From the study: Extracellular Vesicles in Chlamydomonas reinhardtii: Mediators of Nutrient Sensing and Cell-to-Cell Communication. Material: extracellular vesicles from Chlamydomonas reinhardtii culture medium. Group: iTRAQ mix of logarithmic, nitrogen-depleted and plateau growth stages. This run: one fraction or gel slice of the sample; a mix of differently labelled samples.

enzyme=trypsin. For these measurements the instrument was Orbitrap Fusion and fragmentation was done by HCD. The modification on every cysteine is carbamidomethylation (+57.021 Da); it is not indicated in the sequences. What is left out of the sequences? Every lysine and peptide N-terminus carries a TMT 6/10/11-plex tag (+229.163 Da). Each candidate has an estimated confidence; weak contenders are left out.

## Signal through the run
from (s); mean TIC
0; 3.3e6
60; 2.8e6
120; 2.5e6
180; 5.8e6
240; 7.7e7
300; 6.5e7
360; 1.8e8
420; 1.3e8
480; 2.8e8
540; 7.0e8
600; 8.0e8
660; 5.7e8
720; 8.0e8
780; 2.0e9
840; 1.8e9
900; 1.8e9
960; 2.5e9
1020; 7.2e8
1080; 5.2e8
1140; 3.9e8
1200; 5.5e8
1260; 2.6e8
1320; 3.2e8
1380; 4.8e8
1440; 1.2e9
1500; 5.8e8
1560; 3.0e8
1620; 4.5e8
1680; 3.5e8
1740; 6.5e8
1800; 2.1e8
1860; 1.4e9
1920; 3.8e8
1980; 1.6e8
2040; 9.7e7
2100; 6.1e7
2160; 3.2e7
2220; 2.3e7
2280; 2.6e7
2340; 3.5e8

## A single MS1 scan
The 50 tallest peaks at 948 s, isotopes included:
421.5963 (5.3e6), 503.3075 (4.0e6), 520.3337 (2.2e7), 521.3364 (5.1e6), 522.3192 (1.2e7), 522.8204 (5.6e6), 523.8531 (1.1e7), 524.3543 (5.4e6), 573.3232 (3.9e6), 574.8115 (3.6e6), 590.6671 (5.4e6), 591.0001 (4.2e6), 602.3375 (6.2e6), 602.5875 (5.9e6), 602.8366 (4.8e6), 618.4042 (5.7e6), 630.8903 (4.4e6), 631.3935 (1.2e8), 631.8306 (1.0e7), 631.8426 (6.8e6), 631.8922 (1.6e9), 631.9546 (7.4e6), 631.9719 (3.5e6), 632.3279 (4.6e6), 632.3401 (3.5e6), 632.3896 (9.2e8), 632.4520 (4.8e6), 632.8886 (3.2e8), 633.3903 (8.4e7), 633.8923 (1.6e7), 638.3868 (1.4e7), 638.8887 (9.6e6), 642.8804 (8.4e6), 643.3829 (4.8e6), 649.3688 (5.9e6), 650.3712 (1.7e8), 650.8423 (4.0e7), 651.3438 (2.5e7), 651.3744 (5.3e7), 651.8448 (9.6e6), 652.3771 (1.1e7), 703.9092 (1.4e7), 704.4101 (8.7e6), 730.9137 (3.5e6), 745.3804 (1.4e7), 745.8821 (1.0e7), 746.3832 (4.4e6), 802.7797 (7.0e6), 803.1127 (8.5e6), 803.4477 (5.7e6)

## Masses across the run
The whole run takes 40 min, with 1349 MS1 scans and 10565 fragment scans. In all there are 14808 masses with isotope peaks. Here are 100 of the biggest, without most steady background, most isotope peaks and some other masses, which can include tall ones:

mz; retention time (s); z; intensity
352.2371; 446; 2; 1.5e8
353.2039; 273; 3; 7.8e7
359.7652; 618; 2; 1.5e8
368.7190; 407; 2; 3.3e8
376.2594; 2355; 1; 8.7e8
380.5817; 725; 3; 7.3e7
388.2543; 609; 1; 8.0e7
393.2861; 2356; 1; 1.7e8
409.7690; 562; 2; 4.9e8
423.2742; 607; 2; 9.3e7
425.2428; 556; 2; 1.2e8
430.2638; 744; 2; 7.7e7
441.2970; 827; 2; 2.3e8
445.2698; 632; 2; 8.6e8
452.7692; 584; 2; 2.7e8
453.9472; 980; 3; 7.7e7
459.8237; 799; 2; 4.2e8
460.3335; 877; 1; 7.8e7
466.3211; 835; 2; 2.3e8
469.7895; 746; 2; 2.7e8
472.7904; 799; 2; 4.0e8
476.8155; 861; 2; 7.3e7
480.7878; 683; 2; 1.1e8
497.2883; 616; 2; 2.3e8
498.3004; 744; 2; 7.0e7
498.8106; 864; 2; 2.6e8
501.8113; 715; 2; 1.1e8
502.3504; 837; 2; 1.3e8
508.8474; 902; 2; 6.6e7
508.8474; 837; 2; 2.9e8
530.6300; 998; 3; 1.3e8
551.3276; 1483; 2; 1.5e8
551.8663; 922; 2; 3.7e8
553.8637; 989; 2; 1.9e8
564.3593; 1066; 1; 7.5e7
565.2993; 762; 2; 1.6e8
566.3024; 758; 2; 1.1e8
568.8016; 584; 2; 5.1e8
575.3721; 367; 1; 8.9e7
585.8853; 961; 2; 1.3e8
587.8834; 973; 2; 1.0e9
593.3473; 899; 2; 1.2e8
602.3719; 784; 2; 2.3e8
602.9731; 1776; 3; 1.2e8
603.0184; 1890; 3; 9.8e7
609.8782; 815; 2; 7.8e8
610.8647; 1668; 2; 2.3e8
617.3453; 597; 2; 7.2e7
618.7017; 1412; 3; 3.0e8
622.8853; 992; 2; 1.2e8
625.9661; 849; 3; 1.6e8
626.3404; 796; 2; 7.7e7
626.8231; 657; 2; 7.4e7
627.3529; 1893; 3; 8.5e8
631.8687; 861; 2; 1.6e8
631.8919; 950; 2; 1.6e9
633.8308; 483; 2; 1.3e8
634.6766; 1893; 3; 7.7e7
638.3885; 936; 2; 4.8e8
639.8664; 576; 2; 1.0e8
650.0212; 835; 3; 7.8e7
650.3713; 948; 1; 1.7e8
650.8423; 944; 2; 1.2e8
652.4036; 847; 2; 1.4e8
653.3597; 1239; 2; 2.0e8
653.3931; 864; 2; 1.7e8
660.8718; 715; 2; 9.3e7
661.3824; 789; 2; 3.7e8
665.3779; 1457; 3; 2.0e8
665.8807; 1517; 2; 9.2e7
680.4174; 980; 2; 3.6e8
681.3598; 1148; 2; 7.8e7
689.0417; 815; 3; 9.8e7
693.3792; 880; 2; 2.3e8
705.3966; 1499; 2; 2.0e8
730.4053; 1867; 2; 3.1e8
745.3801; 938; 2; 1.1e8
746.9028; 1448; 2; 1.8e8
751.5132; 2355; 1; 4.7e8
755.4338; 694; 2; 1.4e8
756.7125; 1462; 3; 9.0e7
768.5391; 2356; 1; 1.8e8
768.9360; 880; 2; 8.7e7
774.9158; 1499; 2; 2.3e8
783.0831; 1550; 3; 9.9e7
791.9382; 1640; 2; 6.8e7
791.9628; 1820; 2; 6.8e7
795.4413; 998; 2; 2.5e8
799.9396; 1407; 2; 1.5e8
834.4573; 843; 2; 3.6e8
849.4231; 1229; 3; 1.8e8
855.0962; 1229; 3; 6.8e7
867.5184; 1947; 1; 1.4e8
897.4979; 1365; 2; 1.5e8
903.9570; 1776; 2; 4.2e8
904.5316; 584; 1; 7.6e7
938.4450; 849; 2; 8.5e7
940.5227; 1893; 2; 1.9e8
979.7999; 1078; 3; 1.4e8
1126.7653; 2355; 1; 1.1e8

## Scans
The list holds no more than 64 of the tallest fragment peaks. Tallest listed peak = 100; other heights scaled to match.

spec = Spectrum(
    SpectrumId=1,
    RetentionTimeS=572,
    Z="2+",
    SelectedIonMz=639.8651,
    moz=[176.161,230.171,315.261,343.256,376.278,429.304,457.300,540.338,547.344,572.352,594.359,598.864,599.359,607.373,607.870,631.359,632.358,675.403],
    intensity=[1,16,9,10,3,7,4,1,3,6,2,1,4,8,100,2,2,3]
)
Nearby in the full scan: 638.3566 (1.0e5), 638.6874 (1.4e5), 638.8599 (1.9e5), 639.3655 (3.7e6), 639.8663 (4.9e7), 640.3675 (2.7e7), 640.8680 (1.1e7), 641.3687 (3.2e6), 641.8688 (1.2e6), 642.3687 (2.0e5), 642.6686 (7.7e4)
Labelled peaks: y1 +K at 376.278; y3 +GN at 547.344; y5 +GA at 675.403; b1 +I at 343.256; b2 +N at 457.300; b3-64 at 540.338; a1 at 315.261; a2 at 429.304; prec-64^2+ at 607.870; prec-17^2+ at 631.359; intact tag at 230.171
Candidate peptides: {"INM[Oxidation]GAGNK": 0.99}
From: Vegetative cell wall protein gp1 (GP1, Q9FPQ6)

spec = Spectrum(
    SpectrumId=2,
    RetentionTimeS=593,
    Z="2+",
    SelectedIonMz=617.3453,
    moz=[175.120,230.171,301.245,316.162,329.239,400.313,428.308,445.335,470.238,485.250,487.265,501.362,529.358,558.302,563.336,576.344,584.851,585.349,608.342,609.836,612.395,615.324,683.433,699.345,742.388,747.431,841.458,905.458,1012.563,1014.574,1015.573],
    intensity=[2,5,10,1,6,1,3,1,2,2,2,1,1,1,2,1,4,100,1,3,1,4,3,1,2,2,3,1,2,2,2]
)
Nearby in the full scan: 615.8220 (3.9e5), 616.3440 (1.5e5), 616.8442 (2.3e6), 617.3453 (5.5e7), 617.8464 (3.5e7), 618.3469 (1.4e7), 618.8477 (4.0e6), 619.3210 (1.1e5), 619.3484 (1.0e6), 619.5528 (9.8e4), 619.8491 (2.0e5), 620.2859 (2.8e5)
Labelled peaks: y1 +R at 175.120; y5 at 487.265; y6 +A at 558.302; y9 +VTM[Oxidation] at 905.458; b1 +V at 329.239; b2 +V at 428.308; b3 +T at 529.358; b5 +M[Oxidation]A at 747.431; y3-17 at 316.162; y5-17 at 470.238; y8-64 at 742.388; y9-64 at 841.458; b4-64 at 612.395; b5-64 at 683.433; a1 at 301.245; a2 at 400.313; a3 at 501.362; prec-64^2+ at 585.349; prec-18^2+ at 608.342; intact tag at 230.171
Candidate peptides: {"VVTM[Oxidation]APGTGR": 0.99}
From: Tyrosine-protein kinase ephrin type A/B receptor-like domain-containing protein (CHLRE_16g650600v5, A8J9H7)

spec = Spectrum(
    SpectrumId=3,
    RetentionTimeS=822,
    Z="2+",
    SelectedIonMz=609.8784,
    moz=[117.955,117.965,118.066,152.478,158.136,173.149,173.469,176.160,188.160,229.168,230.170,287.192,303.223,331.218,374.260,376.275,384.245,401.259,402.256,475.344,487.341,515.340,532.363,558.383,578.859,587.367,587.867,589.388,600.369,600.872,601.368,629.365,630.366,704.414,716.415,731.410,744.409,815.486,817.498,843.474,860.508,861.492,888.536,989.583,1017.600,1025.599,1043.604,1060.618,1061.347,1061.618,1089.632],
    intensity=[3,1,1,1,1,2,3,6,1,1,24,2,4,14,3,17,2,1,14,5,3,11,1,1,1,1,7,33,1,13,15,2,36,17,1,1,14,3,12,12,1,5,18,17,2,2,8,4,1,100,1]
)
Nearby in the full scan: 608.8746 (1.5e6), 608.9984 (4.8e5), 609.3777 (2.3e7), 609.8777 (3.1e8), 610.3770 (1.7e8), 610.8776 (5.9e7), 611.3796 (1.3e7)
Labelled peaks: y1 +K at 376.275; y2 +V at 475.344; y3 +N at 589.388; y4 +D at 704.414; y5 +I at 817.498; y6 +A at 888.536; b1 +T at 331.218; b2 +A at 402.256; b3 +I at 515.340; b4 +D at 630.366; b5 +N at 744.409; b6 +V at 843.474; b2-18 at 384.245; a1 at 303.223; a2 at 374.260; a3 at 487.341; a5 at 716.415; a6 at 815.486; prec-18^2+ at 600.872; prec-17^2+ at 601.368; intact tag at 230.170
Candidate peptides: {"TAIDNVK": 0.99}
From: FAS1 domain-containing protein (CHLRE_09g394200v5, A0A2K3DDA0)

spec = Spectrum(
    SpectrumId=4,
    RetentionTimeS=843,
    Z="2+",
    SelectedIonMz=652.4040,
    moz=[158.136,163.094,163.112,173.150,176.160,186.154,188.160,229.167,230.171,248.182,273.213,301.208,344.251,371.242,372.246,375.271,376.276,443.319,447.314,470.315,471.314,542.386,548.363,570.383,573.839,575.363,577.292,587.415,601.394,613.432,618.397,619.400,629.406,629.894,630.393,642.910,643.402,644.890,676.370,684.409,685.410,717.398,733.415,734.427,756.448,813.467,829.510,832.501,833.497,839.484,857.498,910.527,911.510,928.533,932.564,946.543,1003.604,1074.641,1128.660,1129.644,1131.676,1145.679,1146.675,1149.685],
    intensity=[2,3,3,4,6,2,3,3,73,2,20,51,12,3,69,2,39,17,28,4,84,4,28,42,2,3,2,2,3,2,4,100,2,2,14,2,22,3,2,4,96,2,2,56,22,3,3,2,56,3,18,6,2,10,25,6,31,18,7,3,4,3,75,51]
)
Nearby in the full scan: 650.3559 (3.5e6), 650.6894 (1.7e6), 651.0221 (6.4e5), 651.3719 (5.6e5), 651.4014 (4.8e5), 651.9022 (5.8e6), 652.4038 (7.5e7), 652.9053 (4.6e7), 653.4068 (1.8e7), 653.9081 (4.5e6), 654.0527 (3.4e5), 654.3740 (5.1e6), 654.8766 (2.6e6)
Labelled peaks: y1 +K at 376.276; y2 +A at 447.314; y3 +T at 548.363; y4 +A at 619.400; y5 +D at 734.427; y6 +V at 833.497; y7 +V at 932.564; y8 +A at 1003.604; b1 +A at 301.208; b2 +A at 372.246; b3 +V at 471.314; b4 +V at 570.383; b5 +D at 685.410; b6 +A at 756.448; b7 +T at 857.498; b8 +A at 928.533; y4-18 at 601.394; y5-17 at 717.398; b7-18 at 839.484; b8-18 at 910.527; a1 at 273.213; a2 at 344.251; a3 at 443.319; a4 at 542.386; prec-18^2+ at 643.402; intact tag at 230.171
Candidate peptides: {"AAVVDATAK": 0.99}
From: Pherophorin domain-containing protein (CHLRE_07g330750v5, A0A2K3DJV6)

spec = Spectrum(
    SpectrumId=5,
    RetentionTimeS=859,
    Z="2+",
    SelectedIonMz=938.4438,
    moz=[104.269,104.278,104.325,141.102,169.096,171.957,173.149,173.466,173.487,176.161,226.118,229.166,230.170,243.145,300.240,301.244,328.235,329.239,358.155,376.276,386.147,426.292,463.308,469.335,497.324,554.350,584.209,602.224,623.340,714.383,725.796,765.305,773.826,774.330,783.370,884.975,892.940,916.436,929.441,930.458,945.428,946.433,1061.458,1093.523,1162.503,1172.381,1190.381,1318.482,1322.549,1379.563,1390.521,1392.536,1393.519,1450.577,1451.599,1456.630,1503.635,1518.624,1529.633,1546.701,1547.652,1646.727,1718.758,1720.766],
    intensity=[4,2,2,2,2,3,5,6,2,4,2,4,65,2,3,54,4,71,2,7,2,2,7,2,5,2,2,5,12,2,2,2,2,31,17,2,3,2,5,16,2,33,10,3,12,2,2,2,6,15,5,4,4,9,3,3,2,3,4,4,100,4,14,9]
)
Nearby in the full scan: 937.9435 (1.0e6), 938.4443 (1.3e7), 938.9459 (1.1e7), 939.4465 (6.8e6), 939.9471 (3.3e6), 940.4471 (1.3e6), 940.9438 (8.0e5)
Labelled peaks: y1 +K at 376.276; y2 +S at 463.308; y3 +C at 623.340; y4 +C at 783.370; y5 +Y at 946.433; y6 +D at 1061.458; y7 +T at 1162.503; y8 +C at 1322.549; y9 +G at 1379.563; y10^2+ +A at 725.796; y11 +P at 1547.652; y11^2+ at 774.330; b1 +V at 329.239; b2 +P at 426.292; b3 +A at 497.324; b4 +G at 554.350; b5 +C at 714.383; b7 +TD at 930.458; b8 +Y at 1093.523; y11-18 at 1529.633; a1 at 301.244; a3 at 469.335; prec-18^2+ at 929.441; internal PA-28 at 141.102; internal PA at 169.096; internal PAG at 226.118; internal PAGC at 386.147; internal PAGCTD at 602.224; intact tag at 230.170
Candidate peptides: {"VPAGCTDYCCSK": 0.99}
From: Pherophorin-C2 protein (Q3HTK5)

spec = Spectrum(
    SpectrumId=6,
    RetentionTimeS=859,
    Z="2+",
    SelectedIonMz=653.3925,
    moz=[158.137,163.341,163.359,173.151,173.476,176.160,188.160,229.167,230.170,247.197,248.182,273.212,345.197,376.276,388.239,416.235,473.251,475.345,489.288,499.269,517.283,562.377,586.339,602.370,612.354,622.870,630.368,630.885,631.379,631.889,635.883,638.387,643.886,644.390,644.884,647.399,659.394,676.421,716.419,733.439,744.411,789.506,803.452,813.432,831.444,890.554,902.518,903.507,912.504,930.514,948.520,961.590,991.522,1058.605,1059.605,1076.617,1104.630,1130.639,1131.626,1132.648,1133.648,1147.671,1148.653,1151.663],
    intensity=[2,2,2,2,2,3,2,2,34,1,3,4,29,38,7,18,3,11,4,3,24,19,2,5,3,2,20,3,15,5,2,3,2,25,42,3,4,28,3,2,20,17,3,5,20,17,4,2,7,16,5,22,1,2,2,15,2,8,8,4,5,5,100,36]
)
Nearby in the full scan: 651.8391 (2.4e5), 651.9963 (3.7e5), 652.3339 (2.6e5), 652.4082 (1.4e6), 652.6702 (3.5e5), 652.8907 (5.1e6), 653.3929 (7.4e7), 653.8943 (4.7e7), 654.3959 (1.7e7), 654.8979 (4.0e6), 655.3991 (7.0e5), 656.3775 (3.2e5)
Labelled peaks: y1 +K at 376.276; y2 +V at 475.345; y3 +S at 562.377; y4 +N at 676.421; y5 +L at 789.506; y6 +T at 890.554; y7 +A at 961.590; b1 +D at 345.197; b2 +A at 416.235; b3 +T at 517.283; b4 +L at 630.368; b5 +N at 744.411; b6 +S at 831.444; b7 +V at 930.514; y4-17 at 659.394; b3-18 at 499.269; b4-18 at 612.354; b6-18 at 813.432; b7-18 at 912.504; a2 at 388.239; a3 at 489.288; a4 at 602.370; a5 at 716.419; a6 at 803.452; a7 at 902.518; prec-18^2+ at 644.390; prec-17^2+ at 644.884; intact tag at 230.170
Candidate peptides: {"DATLNSVK": 0.99}
From: Uncharacterized protein (CHLRE_10g463370v5, A0A2K3DC16)

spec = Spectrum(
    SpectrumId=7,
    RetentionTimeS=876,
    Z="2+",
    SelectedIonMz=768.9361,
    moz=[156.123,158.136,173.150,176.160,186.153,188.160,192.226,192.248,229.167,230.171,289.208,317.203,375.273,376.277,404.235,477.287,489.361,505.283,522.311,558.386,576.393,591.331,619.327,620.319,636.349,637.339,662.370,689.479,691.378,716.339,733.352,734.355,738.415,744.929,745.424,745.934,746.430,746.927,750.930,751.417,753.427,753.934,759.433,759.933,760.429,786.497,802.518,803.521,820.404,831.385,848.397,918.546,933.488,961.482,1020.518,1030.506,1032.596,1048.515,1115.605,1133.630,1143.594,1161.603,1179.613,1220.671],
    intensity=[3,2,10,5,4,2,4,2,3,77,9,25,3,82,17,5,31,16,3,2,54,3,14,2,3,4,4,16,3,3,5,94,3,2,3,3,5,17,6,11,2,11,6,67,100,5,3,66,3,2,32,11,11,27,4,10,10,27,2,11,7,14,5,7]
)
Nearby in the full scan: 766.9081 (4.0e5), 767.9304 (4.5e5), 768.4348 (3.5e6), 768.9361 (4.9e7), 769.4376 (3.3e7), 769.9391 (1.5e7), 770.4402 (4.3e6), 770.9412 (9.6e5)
Labelled peaks: y1 +K at 376.277; y2 +I at 489.361; y3 +S at 576.393; y4 +L at 689.479; y5 +N at 803.521; y6 +D at 918.546; y7 +N at 1032.596; y8 +T at 1133.630; y9 +S at 1220.671; b1 +S at 317.203; b2 +S at 404.235; b3 +T at 505.283; b4 +N at 619.327; b5 +D at 734.355; b6 +N at 848.397; b7 +L at 961.482; b8 +S at 1048.515; b9 +I at 1161.603; y3-18 at 558.386; y5-17 at 786.497; b5-18 at 716.339; b8-18 at 1030.506; b9-18 at 1143.594; a1 at 289.208; a3 at 477.287; a4 at 591.331; a6 at 820.404; a7 at 933.488; a8 at 1020.518; prec-18^2+ at 759.933; prec-17^2+ at 760.429; intact tag at 230.171
Candidate peptides: {"SSTNDNLSIK": 0.99}
From: Fungal lipase-type domain-containing protein (CHLRE_09g399400v5, A0A2K3DCY5)

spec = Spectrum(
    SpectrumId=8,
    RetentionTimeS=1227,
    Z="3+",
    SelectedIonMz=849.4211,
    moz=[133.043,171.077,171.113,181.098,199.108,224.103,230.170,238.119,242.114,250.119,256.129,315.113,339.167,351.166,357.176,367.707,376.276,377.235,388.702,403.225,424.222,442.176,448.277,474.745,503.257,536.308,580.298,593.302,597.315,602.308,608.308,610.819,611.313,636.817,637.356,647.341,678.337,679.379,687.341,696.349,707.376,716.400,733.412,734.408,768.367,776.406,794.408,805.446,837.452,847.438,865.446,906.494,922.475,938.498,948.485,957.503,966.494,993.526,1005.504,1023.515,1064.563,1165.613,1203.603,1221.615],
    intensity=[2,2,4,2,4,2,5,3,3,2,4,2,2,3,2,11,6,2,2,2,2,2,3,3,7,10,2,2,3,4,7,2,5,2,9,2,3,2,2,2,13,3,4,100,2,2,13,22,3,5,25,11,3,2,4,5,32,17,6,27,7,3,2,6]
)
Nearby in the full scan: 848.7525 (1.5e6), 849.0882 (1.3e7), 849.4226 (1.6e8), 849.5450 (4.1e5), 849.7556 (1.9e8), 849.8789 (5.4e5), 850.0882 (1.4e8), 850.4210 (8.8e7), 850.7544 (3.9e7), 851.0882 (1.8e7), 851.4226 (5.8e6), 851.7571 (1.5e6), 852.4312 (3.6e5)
Labelled peaks: y1 +K at 376.276; y2 +C at 536.308; y3 +T at 637.356; y4 +P at 734.408; y4^2+ at 367.707; y5 +A at 805.446; y5^2+ at 403.225; y6 +T at 906.494; y7 +S at 993.526; y8 +A at 1064.563; y9 +T at 1165.613; b2 +FA at 448.277; b3 +C at 608.308; b4 +V at 707.376; b5 +S at 794.408; b6 +A at 865.446; b7 +T at 966.494; b8 +G at 1023.515; b10 +PT at 1221.615; y4-18 at 716.400; b5-18 at 776.406; b6-18 at 847.438; b7-18 at 948.485; b8-18 at 1005.504; b10-18 at 1203.603; a4 at 679.379; a6 at 837.452; a7 at 938.498; internal PT-28 at 171.113; internal PT-18 at 181.098; internal PT at 199.108; internal TGP-18 at 238.119; internal TGP at 256.129; internal TGPT at 357.176; Imm-C(cam) at 133.043; intact tag at 230.170
Candidate peptides: {"FACVSATGPTCTASTAPTCK": 0.99}
From: Uncharacterized protein (CHLRE_09g392867v5, A0A2K3DCH9)

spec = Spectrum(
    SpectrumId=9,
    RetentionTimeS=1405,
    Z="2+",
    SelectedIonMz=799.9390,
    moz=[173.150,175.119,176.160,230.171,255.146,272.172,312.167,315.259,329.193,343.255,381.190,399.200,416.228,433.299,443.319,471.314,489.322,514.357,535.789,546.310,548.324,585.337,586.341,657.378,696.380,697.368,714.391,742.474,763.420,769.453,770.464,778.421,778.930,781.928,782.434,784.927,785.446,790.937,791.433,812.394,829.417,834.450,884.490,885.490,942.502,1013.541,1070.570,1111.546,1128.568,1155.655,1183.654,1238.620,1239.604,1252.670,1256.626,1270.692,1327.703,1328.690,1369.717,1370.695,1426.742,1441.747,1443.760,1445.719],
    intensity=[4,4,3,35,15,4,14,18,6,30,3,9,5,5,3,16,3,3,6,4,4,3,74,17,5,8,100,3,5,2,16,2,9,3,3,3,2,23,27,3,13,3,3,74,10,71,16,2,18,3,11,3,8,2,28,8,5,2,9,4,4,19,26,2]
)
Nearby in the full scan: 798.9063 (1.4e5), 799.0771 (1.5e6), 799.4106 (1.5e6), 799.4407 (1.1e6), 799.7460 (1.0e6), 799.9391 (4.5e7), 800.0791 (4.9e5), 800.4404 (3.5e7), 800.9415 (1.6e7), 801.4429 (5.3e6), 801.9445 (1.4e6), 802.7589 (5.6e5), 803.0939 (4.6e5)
Labelled peaks: y1 +R at 175.119; y2 +P at 272.172; y3 +G at 329.193; y4 +S at 416.228; y7 +QGL at 714.391; y8 +D at 829.417; y9 +L at 942.502; y11 +DA at 1128.568; y12 +Q at 1256.626; b1 +L at 343.255; b2 +Q at 471.314; b3 +D at 586.341; b4 +A at 657.378; b5 +L at 770.464; b6 +D at 885.490; b7 +Q at 1013.541; b8 +G at 1070.570; b9 +L at 1183.654; b10 +S at 1270.692; b11 +G at 1327.703; y2-17 at 255.146; y3-17 at 312.167; y4-17 at 399.200; y7-18 at 696.380; y7-17 at 697.368; y8-17 at 812.394; y11-17 at 1111.546; y12-18 at 1238.620; y12-17 at 1239.604; b10-18 at 1252.670; a1 at 315.259; a2 at 443.319; a9 at 1155.655; prec-18^2+ at 790.937; prec-17^2+ at 791.433; intact tag at 230.171
Candidate peptides: {"LQDALDQGLSGPR": 0.99}
From: Ion transport domain-containing protein (CHLRE_10g434600v5, A0A2K3DA34)

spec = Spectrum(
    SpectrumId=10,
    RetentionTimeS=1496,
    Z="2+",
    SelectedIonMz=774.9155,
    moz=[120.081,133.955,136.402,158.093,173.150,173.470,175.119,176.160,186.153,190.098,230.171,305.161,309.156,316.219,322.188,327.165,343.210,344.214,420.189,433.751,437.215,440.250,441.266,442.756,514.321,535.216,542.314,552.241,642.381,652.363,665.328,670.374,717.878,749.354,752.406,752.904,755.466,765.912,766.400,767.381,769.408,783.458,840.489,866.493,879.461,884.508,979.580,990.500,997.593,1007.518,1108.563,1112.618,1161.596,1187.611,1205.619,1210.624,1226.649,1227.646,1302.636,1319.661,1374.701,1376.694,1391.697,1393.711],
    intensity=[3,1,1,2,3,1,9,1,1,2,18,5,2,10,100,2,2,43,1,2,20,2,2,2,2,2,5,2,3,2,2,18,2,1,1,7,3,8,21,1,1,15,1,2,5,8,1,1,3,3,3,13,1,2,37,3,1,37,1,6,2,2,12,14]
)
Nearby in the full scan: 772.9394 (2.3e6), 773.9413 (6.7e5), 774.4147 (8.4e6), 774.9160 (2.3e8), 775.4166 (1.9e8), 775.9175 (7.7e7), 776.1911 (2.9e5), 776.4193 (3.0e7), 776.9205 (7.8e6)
Labelled peaks: y1 +R at 175.119; y2 +F at 322.188; y3 +D at 437.215; y4 +D at 552.241; y5 +L at 665.328; y7 +IT at 879.461; y8 +Q at 1007.518; y9 +T at 1108.563; y10 +P at 1205.619; b1 +N at 344.214; b2 +P at 441.266; b3 +T at 542.314; b4 +Q at 670.374; b5 +I at 783.458; b6 +T at 884.508; b7 +L at 997.593; b8 +D at 1112.618; b9 +D at 1227.646; b10 +F at 1374.701; y1-17 at 158.093; y2-17 at 305.161; y3-17 at 420.189; y4-17 at 535.216; y6-17 at 749.354; y8-17 at 990.500; y10-18 at 1187.611; b4-18 at 652.363; b6-18 at 866.493; b7-18 at 979.580; b9-17 at 1210.624; a1 at 316.219; a3 at 514.321; a4 at 642.381; a5 at 755.466; prec-18^2+ at 765.912; prec-17^2+ at 766.400; internal PTQ-18 at 309.156; internal PTQ at 327.165; internal PTQI at 440.250; Imm-F at 120.081; intact tag at 230.171
Candidate peptides: {"NPTQITLDDFR": 0.99}
From: Flagellar associated protein (CHLRE_02g081050v5, A0A2K3E0J7)

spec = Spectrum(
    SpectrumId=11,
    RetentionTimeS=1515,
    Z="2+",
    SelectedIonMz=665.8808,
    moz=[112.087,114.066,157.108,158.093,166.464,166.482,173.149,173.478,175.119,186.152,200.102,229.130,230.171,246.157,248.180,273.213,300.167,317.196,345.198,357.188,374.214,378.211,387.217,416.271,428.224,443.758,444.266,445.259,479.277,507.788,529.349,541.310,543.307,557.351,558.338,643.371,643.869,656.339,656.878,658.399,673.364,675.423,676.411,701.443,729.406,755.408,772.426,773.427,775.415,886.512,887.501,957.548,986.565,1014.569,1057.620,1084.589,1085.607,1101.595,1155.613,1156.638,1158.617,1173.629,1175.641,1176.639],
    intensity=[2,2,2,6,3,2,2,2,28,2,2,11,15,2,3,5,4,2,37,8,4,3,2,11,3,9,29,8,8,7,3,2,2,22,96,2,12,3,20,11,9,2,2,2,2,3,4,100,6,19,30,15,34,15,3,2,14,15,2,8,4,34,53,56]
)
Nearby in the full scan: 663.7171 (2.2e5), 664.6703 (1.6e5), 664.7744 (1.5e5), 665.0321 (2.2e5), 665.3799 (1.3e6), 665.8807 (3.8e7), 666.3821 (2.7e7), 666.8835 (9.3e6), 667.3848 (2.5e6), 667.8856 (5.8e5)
Labelled peaks: y1 +R at 175.119; y2 +A at 246.157; y3 +A at 317.196; y4 +G at 374.214; y6 +LA at 558.338; y7 +D at 673.364; y9 +LT at 887.501; y10 +V at 986.565; b1 +D at 345.198; b2 +V at 444.266; b3 +L at 557.351; b4 +T at 658.399; b5 +D at 773.427; b6 +L at 886.512; b7 +A at 957.548; b8 +G at 1014.569; b9 +A at 1085.607; b10 +A at 1156.638; y1-18 at 157.108; y1-17 at 158.093; y2-17 at 229.130; y3-17 at 300.167; y4-17 at 357.188; y5-17 at 428.224; y6-17 at 541.310; y7-17 at 656.339; a2 at 416.271; prec-18^2+ at 656.878; internal AGA at 200.102; Imm-R-17 at 112.087; intact tag at 230.171
Candidate peptides: {"DVLTDLAGAAR": 0.99}
From: Fungal lipase-type domain-containing protein (CHLRE_09g390615v5, A0A2K3DE56)

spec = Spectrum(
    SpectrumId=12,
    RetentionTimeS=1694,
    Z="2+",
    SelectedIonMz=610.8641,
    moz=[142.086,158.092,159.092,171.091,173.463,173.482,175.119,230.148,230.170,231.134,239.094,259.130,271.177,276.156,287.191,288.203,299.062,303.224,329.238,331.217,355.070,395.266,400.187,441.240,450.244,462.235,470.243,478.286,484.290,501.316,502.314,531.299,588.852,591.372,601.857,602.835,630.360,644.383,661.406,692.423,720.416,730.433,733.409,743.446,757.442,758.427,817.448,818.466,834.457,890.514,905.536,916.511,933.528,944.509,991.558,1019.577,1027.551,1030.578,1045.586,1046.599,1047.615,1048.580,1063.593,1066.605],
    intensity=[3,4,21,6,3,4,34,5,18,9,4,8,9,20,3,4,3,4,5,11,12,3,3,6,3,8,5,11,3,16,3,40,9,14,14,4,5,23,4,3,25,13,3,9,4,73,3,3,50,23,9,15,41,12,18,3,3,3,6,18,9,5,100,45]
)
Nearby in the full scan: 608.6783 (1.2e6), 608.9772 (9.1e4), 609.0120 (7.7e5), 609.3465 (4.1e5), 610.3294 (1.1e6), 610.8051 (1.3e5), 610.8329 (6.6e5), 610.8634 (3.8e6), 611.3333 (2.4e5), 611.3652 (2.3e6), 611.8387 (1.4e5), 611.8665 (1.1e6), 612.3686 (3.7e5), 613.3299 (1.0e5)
Labelled peaks: y1 +R at 175.119; y2 +I at 288.203; y4 +NV at 501.316; y5 +E at 630.360; y6 +L at 743.446; y7 +F at 890.514; b1 +T at 331.217; b2 +F at 478.286; b3 +L at 591.372; b4 +E at 720.416; b5 +N at 834.457; b6 +V at 933.528; b7 +I at 1046.599; y1-17 at 158.092; y2-17 at 271.177; y4-17 at 484.290; b6-17 at 916.511; a1 at 303.224; a4 at 692.423; a6 at 905.536; prec-18^2+ at 601.857; intact tag at 230.170
Candidate peptides: {"TFLENVIR": 0.99}
From: Histone H4 (H4-I, P50566)

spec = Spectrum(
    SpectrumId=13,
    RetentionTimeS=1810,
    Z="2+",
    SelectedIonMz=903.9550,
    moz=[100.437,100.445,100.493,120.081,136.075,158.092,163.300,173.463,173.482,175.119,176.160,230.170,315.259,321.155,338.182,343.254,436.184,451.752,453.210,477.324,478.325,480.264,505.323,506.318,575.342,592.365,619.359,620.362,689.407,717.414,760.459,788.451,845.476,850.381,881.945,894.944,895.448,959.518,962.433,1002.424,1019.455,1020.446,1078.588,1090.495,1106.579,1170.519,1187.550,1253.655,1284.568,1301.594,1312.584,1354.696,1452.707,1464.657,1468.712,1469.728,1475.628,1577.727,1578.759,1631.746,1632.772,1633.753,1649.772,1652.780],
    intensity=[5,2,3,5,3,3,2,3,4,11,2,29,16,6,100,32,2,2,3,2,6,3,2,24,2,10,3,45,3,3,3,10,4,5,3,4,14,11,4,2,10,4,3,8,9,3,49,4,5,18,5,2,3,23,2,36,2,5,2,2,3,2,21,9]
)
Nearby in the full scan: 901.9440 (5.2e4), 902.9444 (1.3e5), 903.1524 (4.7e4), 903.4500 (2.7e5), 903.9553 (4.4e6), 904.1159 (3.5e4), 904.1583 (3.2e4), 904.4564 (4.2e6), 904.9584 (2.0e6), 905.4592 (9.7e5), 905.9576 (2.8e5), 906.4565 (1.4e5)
Labelled peaks: y1 +R at 175.119; y2 +Y at 338.182; y3 +D at 453.210; y8 at 962.433; y9 +G at 1019.455; y10 +A at 1090.495; y11 +P at 1187.550; y12 +N at 1301.594; y13 +Y at 1464.657; b1 +L at 343.254; b2 +Y at 506.318; b3 +N at 620.362; b4 +P at 717.414; b5 +A at 788.451; b6 +G at 845.476; b8 +GG at 959.518; b9 +F at 1106.579; b10 +F at 1253.655; b11 +T at 1354.696; b12 +D at 1469.728; y1-17 at 158.092; y2-17 at 321.155; y3-17 at 436.184; y9-17 at 1002.424; y11-17 at 1170.519; y12-17 at 1284.568; b12-17 at 1452.707; a1 at 315.259; a2 at 478.325; a3 at 592.365; a5 at 760.459; a9 at 1078.588; prec-18^2+ at 894.944; prec-17^2+ at 895.448; Imm-F at 120.081; Imm-Y at 136.075; intact tag at 230.170
Candidate peptides: {"LYNPAGGGFFTDYR": 0.99}
From: Cell wall glycoprotein GP2 (gp2, A1KR25)

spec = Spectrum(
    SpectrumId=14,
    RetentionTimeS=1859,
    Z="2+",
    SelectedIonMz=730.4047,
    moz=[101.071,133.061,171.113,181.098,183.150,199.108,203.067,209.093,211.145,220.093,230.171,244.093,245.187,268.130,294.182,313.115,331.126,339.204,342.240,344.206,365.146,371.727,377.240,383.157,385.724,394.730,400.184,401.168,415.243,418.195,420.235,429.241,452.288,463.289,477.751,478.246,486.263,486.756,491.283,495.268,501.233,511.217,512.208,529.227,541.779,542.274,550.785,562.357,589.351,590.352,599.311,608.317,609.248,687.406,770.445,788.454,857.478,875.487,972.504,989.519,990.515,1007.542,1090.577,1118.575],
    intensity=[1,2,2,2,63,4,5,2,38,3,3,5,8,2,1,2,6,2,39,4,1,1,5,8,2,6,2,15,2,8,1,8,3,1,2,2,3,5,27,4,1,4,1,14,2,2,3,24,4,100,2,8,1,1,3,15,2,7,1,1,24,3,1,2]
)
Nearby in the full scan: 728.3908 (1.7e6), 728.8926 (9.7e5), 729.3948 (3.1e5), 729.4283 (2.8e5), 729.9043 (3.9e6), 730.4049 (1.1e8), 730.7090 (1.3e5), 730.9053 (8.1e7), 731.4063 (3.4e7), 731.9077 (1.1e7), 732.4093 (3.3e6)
Labelled peaks: y2 +IL at 245.187; y3 +P at 342.240; b1 +F at 377.240; b2 +N at 491.283; b3 +V at 590.352; b4 +P at 687.406; b5 +T at 788.454; b6 +S at 875.487; b7 +D at 990.515; b8 +Q at 1118.575; y4-18 at 452.288; b5-18 at 770.445; b6-18 at 857.478; b7-18 at 972.504; a2 at 463.289; a3 at 562.357; a8 at 1090.577; internal PT-28 at 171.113; internal PT-18 at 181.098; internal PI-28 at 183.150; internal PT at 199.108; internal SD at 203.067; internal PI at 211.145; internal DQ at 244.093; internal SDQ-18 at 313.115; internal SDQ at 331.126; internal QPI at 339.204; internal PTSD at 401.168; internal PTSDQ at 529.227; Imm-Q at 101.071; intact tag at 230.171
Candidate peptides: {"FNVPTSDQPIL": 0.99}
From: Uncharacterized protein (CHLRE_07g321400v5, A0A2K3DJ22)

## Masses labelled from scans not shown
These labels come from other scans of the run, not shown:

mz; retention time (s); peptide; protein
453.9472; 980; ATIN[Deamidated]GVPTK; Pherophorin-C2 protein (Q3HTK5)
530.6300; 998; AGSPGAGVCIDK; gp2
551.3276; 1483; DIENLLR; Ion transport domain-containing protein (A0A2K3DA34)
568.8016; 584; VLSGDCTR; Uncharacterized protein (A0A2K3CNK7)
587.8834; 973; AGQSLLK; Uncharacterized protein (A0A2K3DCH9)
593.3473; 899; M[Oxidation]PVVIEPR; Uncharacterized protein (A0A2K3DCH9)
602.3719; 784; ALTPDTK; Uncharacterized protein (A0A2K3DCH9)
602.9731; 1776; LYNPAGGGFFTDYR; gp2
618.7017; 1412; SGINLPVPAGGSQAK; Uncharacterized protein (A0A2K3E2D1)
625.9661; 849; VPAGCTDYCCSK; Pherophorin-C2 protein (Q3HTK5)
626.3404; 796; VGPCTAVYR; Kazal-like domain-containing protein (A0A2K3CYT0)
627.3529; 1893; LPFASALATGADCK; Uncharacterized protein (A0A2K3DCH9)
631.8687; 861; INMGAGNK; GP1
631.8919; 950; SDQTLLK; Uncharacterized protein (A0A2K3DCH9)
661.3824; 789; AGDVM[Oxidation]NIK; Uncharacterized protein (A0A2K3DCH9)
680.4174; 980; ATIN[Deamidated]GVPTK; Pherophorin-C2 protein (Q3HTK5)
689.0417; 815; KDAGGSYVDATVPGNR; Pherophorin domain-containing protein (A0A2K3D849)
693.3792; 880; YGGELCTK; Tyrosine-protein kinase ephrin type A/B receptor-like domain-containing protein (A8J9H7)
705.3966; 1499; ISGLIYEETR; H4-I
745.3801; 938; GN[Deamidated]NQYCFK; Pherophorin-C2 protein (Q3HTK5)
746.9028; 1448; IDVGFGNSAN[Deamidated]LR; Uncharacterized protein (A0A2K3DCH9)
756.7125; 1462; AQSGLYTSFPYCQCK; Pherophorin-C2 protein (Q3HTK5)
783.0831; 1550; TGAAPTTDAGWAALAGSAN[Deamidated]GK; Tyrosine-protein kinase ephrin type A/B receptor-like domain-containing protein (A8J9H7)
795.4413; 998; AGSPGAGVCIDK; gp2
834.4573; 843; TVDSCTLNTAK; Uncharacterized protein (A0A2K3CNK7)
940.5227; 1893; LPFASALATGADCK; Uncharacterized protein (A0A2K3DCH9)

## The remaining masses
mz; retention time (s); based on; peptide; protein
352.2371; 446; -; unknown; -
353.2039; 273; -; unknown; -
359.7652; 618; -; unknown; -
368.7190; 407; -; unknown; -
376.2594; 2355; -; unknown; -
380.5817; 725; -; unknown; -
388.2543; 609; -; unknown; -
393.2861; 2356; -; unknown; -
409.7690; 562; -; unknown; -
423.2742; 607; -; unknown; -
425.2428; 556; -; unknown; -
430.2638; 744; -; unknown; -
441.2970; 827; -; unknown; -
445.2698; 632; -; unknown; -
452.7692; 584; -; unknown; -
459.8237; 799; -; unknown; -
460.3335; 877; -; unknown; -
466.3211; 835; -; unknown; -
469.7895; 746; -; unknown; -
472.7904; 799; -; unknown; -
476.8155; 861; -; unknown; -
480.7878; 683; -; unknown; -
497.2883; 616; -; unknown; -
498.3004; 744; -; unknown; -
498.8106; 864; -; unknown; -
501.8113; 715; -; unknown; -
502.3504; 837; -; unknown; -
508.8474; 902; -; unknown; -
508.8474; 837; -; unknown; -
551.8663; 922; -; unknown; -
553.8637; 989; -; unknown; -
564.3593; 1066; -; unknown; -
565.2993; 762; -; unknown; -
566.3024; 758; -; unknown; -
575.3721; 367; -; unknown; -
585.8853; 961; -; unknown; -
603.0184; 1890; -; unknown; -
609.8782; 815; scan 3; TAIDNVK; FAS1 domain-containing protein (A0A2K3DDA0)
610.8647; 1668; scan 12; TFLENVIR; H4-I
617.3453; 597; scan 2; VVTM[Oxidation]APGTGR; Tyrosine-protein kinase ephrin type A/B receptor-like domain-containing protein (A8J9H7)
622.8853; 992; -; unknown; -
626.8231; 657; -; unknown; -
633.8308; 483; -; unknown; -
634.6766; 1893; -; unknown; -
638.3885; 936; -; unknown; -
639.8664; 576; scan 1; INM[Oxidation]GAGNK; GP1
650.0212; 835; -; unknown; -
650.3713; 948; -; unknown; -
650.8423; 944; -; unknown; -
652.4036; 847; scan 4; AAVVDATAK; Pherophorin domain-containing protein (A0A2K3DJV6)
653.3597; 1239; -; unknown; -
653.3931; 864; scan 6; DATLNSVK; Uncharacterized protein (A0A2K3DC16)
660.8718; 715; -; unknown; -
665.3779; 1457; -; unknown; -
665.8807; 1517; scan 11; DVLTDLAGAAR; Fungal lipase-type domain-containing protein (A0A2K3DE56)
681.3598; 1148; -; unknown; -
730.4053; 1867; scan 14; FNVPTSDQPIL; Uncharacterized protein (A0A2K3DJ22)
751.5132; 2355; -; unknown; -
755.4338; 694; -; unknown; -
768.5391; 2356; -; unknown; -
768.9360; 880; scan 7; SSTNDNLSIK; Fungal lipase-type domain-containing protein (A0A2K3DCY5)
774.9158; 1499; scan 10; NPTQITLDDFR; Flagellar associated protein (A0A2K3E0J7)
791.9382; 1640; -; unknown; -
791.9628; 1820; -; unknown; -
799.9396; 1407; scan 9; LQDALDQGLSGPR; Ion transport domain-containing protein (A0A2K3DA34)
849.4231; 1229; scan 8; FACVSATGPTCTASTAPTCK; Uncharacterized protein (A0A2K3DCH9)
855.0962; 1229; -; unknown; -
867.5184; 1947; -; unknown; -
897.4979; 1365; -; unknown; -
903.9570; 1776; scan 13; LYNPAGGGFFTDYR; gp2
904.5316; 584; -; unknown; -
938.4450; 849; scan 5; VPAGCTDYCCSK; Pherophorin-C2 protein (Q3HTK5)
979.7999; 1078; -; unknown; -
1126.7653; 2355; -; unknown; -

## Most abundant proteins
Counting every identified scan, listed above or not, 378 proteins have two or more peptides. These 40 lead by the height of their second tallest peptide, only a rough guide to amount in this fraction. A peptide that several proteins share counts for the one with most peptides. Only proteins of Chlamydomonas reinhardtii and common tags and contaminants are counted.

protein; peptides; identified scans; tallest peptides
Uncharacterized protein (CHLRE_09g392867v5, A0A2K3DCH9); 89; 205; 1.6e9 1.0e9 8.5e8
Uncharacterized protein (CHLRE_18g750047v5, A0A2K3CNK7); 23; 39; 5.1e8 3.6e8 5.4e7
Cell wall glycoprotein GP2 (gp2, A1KR25); 15; 60; 4.2e8 2.5e8 2.4e7
Histone H4 (H4-I, P50566); 3; 12; 2.3e8 2.0e8 4.7e6
Pherophorin-C2 protein (Q3HTK5); 8; 19; 3.6e8 1.6e8 1.1e8
Ion transport domain-containing protein (CHLRE_10g434600v5, A0A2K3DA34); 21; 45; 1.5e8 1.5e8 6.6e7
Tyrosine-protein kinase ephrin type A/B receptor-like domain-containing protein (CHLRE_16g650600v5, A8J9H7); 20; 40; 2.3e8 9.9e7 7.2e7
FAS1 domain-containing protein (CHLRE_09g394200v5, A0A2K3DDA0); 10; 26; 7.8e8 6.0e7 1.3e7
Uncharacterized protein (CHLRE_07g321400v5, A0A2K3DJ22); 16; 23; 3.1e8 5.2e7 3.8e7
Fungal lipase-type domain-containing protein (CHLRE_09g390615v5, A0A2K3DE56); 8; 10; 9.2e7 4.0e7 1.2e7
Ribulose bisphosphate carboxylase small subunit, chloroplastic 1 (RBCS1, P00873); 4; 5; 3.5e7 2.9e7 4.8e6
H(+)-exporting diphosphatase (CHLRE_09g394436v5, A8J0B0); 2; 5; 5.5e7 2.9e7
Pherophorin domain-containing protein (CHLRE_09g396100v5, A0A2K3DD77); 7; 41; 5.1e7 2.6e7 1.0e7
Fibrocystin-L (CHLRE_07g340450v5, A0A2K3DKH4); 9; 11; 4.5e7 2.6e7 2.2e7
Small ribosomal subunit protein uS3c (rps3, Q08365); 4; 5; 2.7e7 2.6e7 1.6e7
Flagellar associated protein (CHLRE_02g077800v5, A0A2K3E0C1); 9; 24; 4.5e7 2.3e7 3.4e6
Calcium-transporting ATPase (CHLRE_12g505350v5, A0A2K3D2Z5); 5; 7; 2.4e7 2.3e7 9.8e6
Plasma membrane ATPase (PMA2, Q93Z22); 8; 12; 1.8e7 1.8e7 1.3e7
Pherophorin domain-containing protein (CHLRE_10g451752v5, A0A2K3DB82); 5; 9; 3.6e7 1.8e7 1.9e6
Flagellar associated protein (CHLRE_02g081050v5, A0A2K3E0J7); 9; 14; 2.3e8 1.7e7 6.2e6
Fungal lipase-type domain-containing protein (CHLRE_09g399400v5, A0A2K3DCY5); 5; 7; 8.7e7 1.6e7 2.4e6
Pherophorin domain-containing protein (CHLRE_02g095150v5, A0A2K3E1Y4); 3; 4; 2.7e7 1.5e7 8.0e5
Pherophorin domain-containing protein (CHLRE_17g710300v5, A0A2K3CPL3); 8; 12; 3.3e7 1.3e7 7.6e6
Histone H2B.3 (P54346); 3; 6; 2.5e7 1.3e7 2.7e6
Uncharacterized protein (CHLRE_05g234637v5, A8JE07); 3; 5; 4.5e7 1.2e7 1.1e7
Kazal-like domain-containing protein (CHLRE_14g632450v5, A0A2K3CYT0); 6; 10; 7.7e7 1.1e7 8.4e6
Ribulose bisphosphate carboxylase large chain (rbcL, P00877); 4; 7; 2.6e7 1.1e7 5.8e6
Pherophorin domain-containing protein (CHLRE_17g696700v5, A0A2K3CNM5); 3; 3; 1.2e7 1.1e7 1.3e6
Uncharacterized protein (CHLRE_01g010400v5, A8HP72); 3; 7; 2.0e7 1.0e7 8.8e5
Vegetative cell wall protein gp1 (GP1, Q9FPQ6); 2; 9; 1.6e8 9.9e6
Large ribosomal subunit protein uL4 C-terminal domain-containing protein (CHLRE_09g397697v5, A8J0I0); 6; 9; 3.8e7 9.6e6 6.8e6
Pherophorin domain-containing protein (CHLRE_12g506750v5, A0A2K3D2V8); 4; 7; 4.4e7 9.5e6 9.0e5
Pherophorin domain-containing protein (CHLRE_12g549000v5, A8IYF5); 7; 13; 2.0e7 9.0e6 3.1e6
FAS1 domain-containing protein (CHLRE_12g492600v5, A8JDR9); 2; 6; 1.4e7 9.0e6
Ferroxidase-like protein (FOX1, Q8LL91); 3; 3; 1.1e7 8.8e6 0
adenylate kinase (CHLRE_01g029750v5, A0A2K3E6L7); 7; 8; 1.3e7 8.4e6 8.3e6
Flagellar associated protein (CHLRE_12g544450v5, A0A2K3D6N5); 4; 9; 3.9e7 8.2e6 8.8e5
G8 domain-containing protein (CHLRE_06g279700v5, A0A2K3DPJ3); 6; 9; 3.6e7 7.7e6 4.5e6
Fructose-bisphosphate aldolase 1, chloroplastic (ALDCHL, Q42690); 5; 7; 1.8e7 7.6e6 1.7e6
phosphoenolpyruvate carboxykinase (ATP) (CHLRE_02g141400v5, A8J0N7); 4; 6; 7.5e6 7.5e6 1.8e6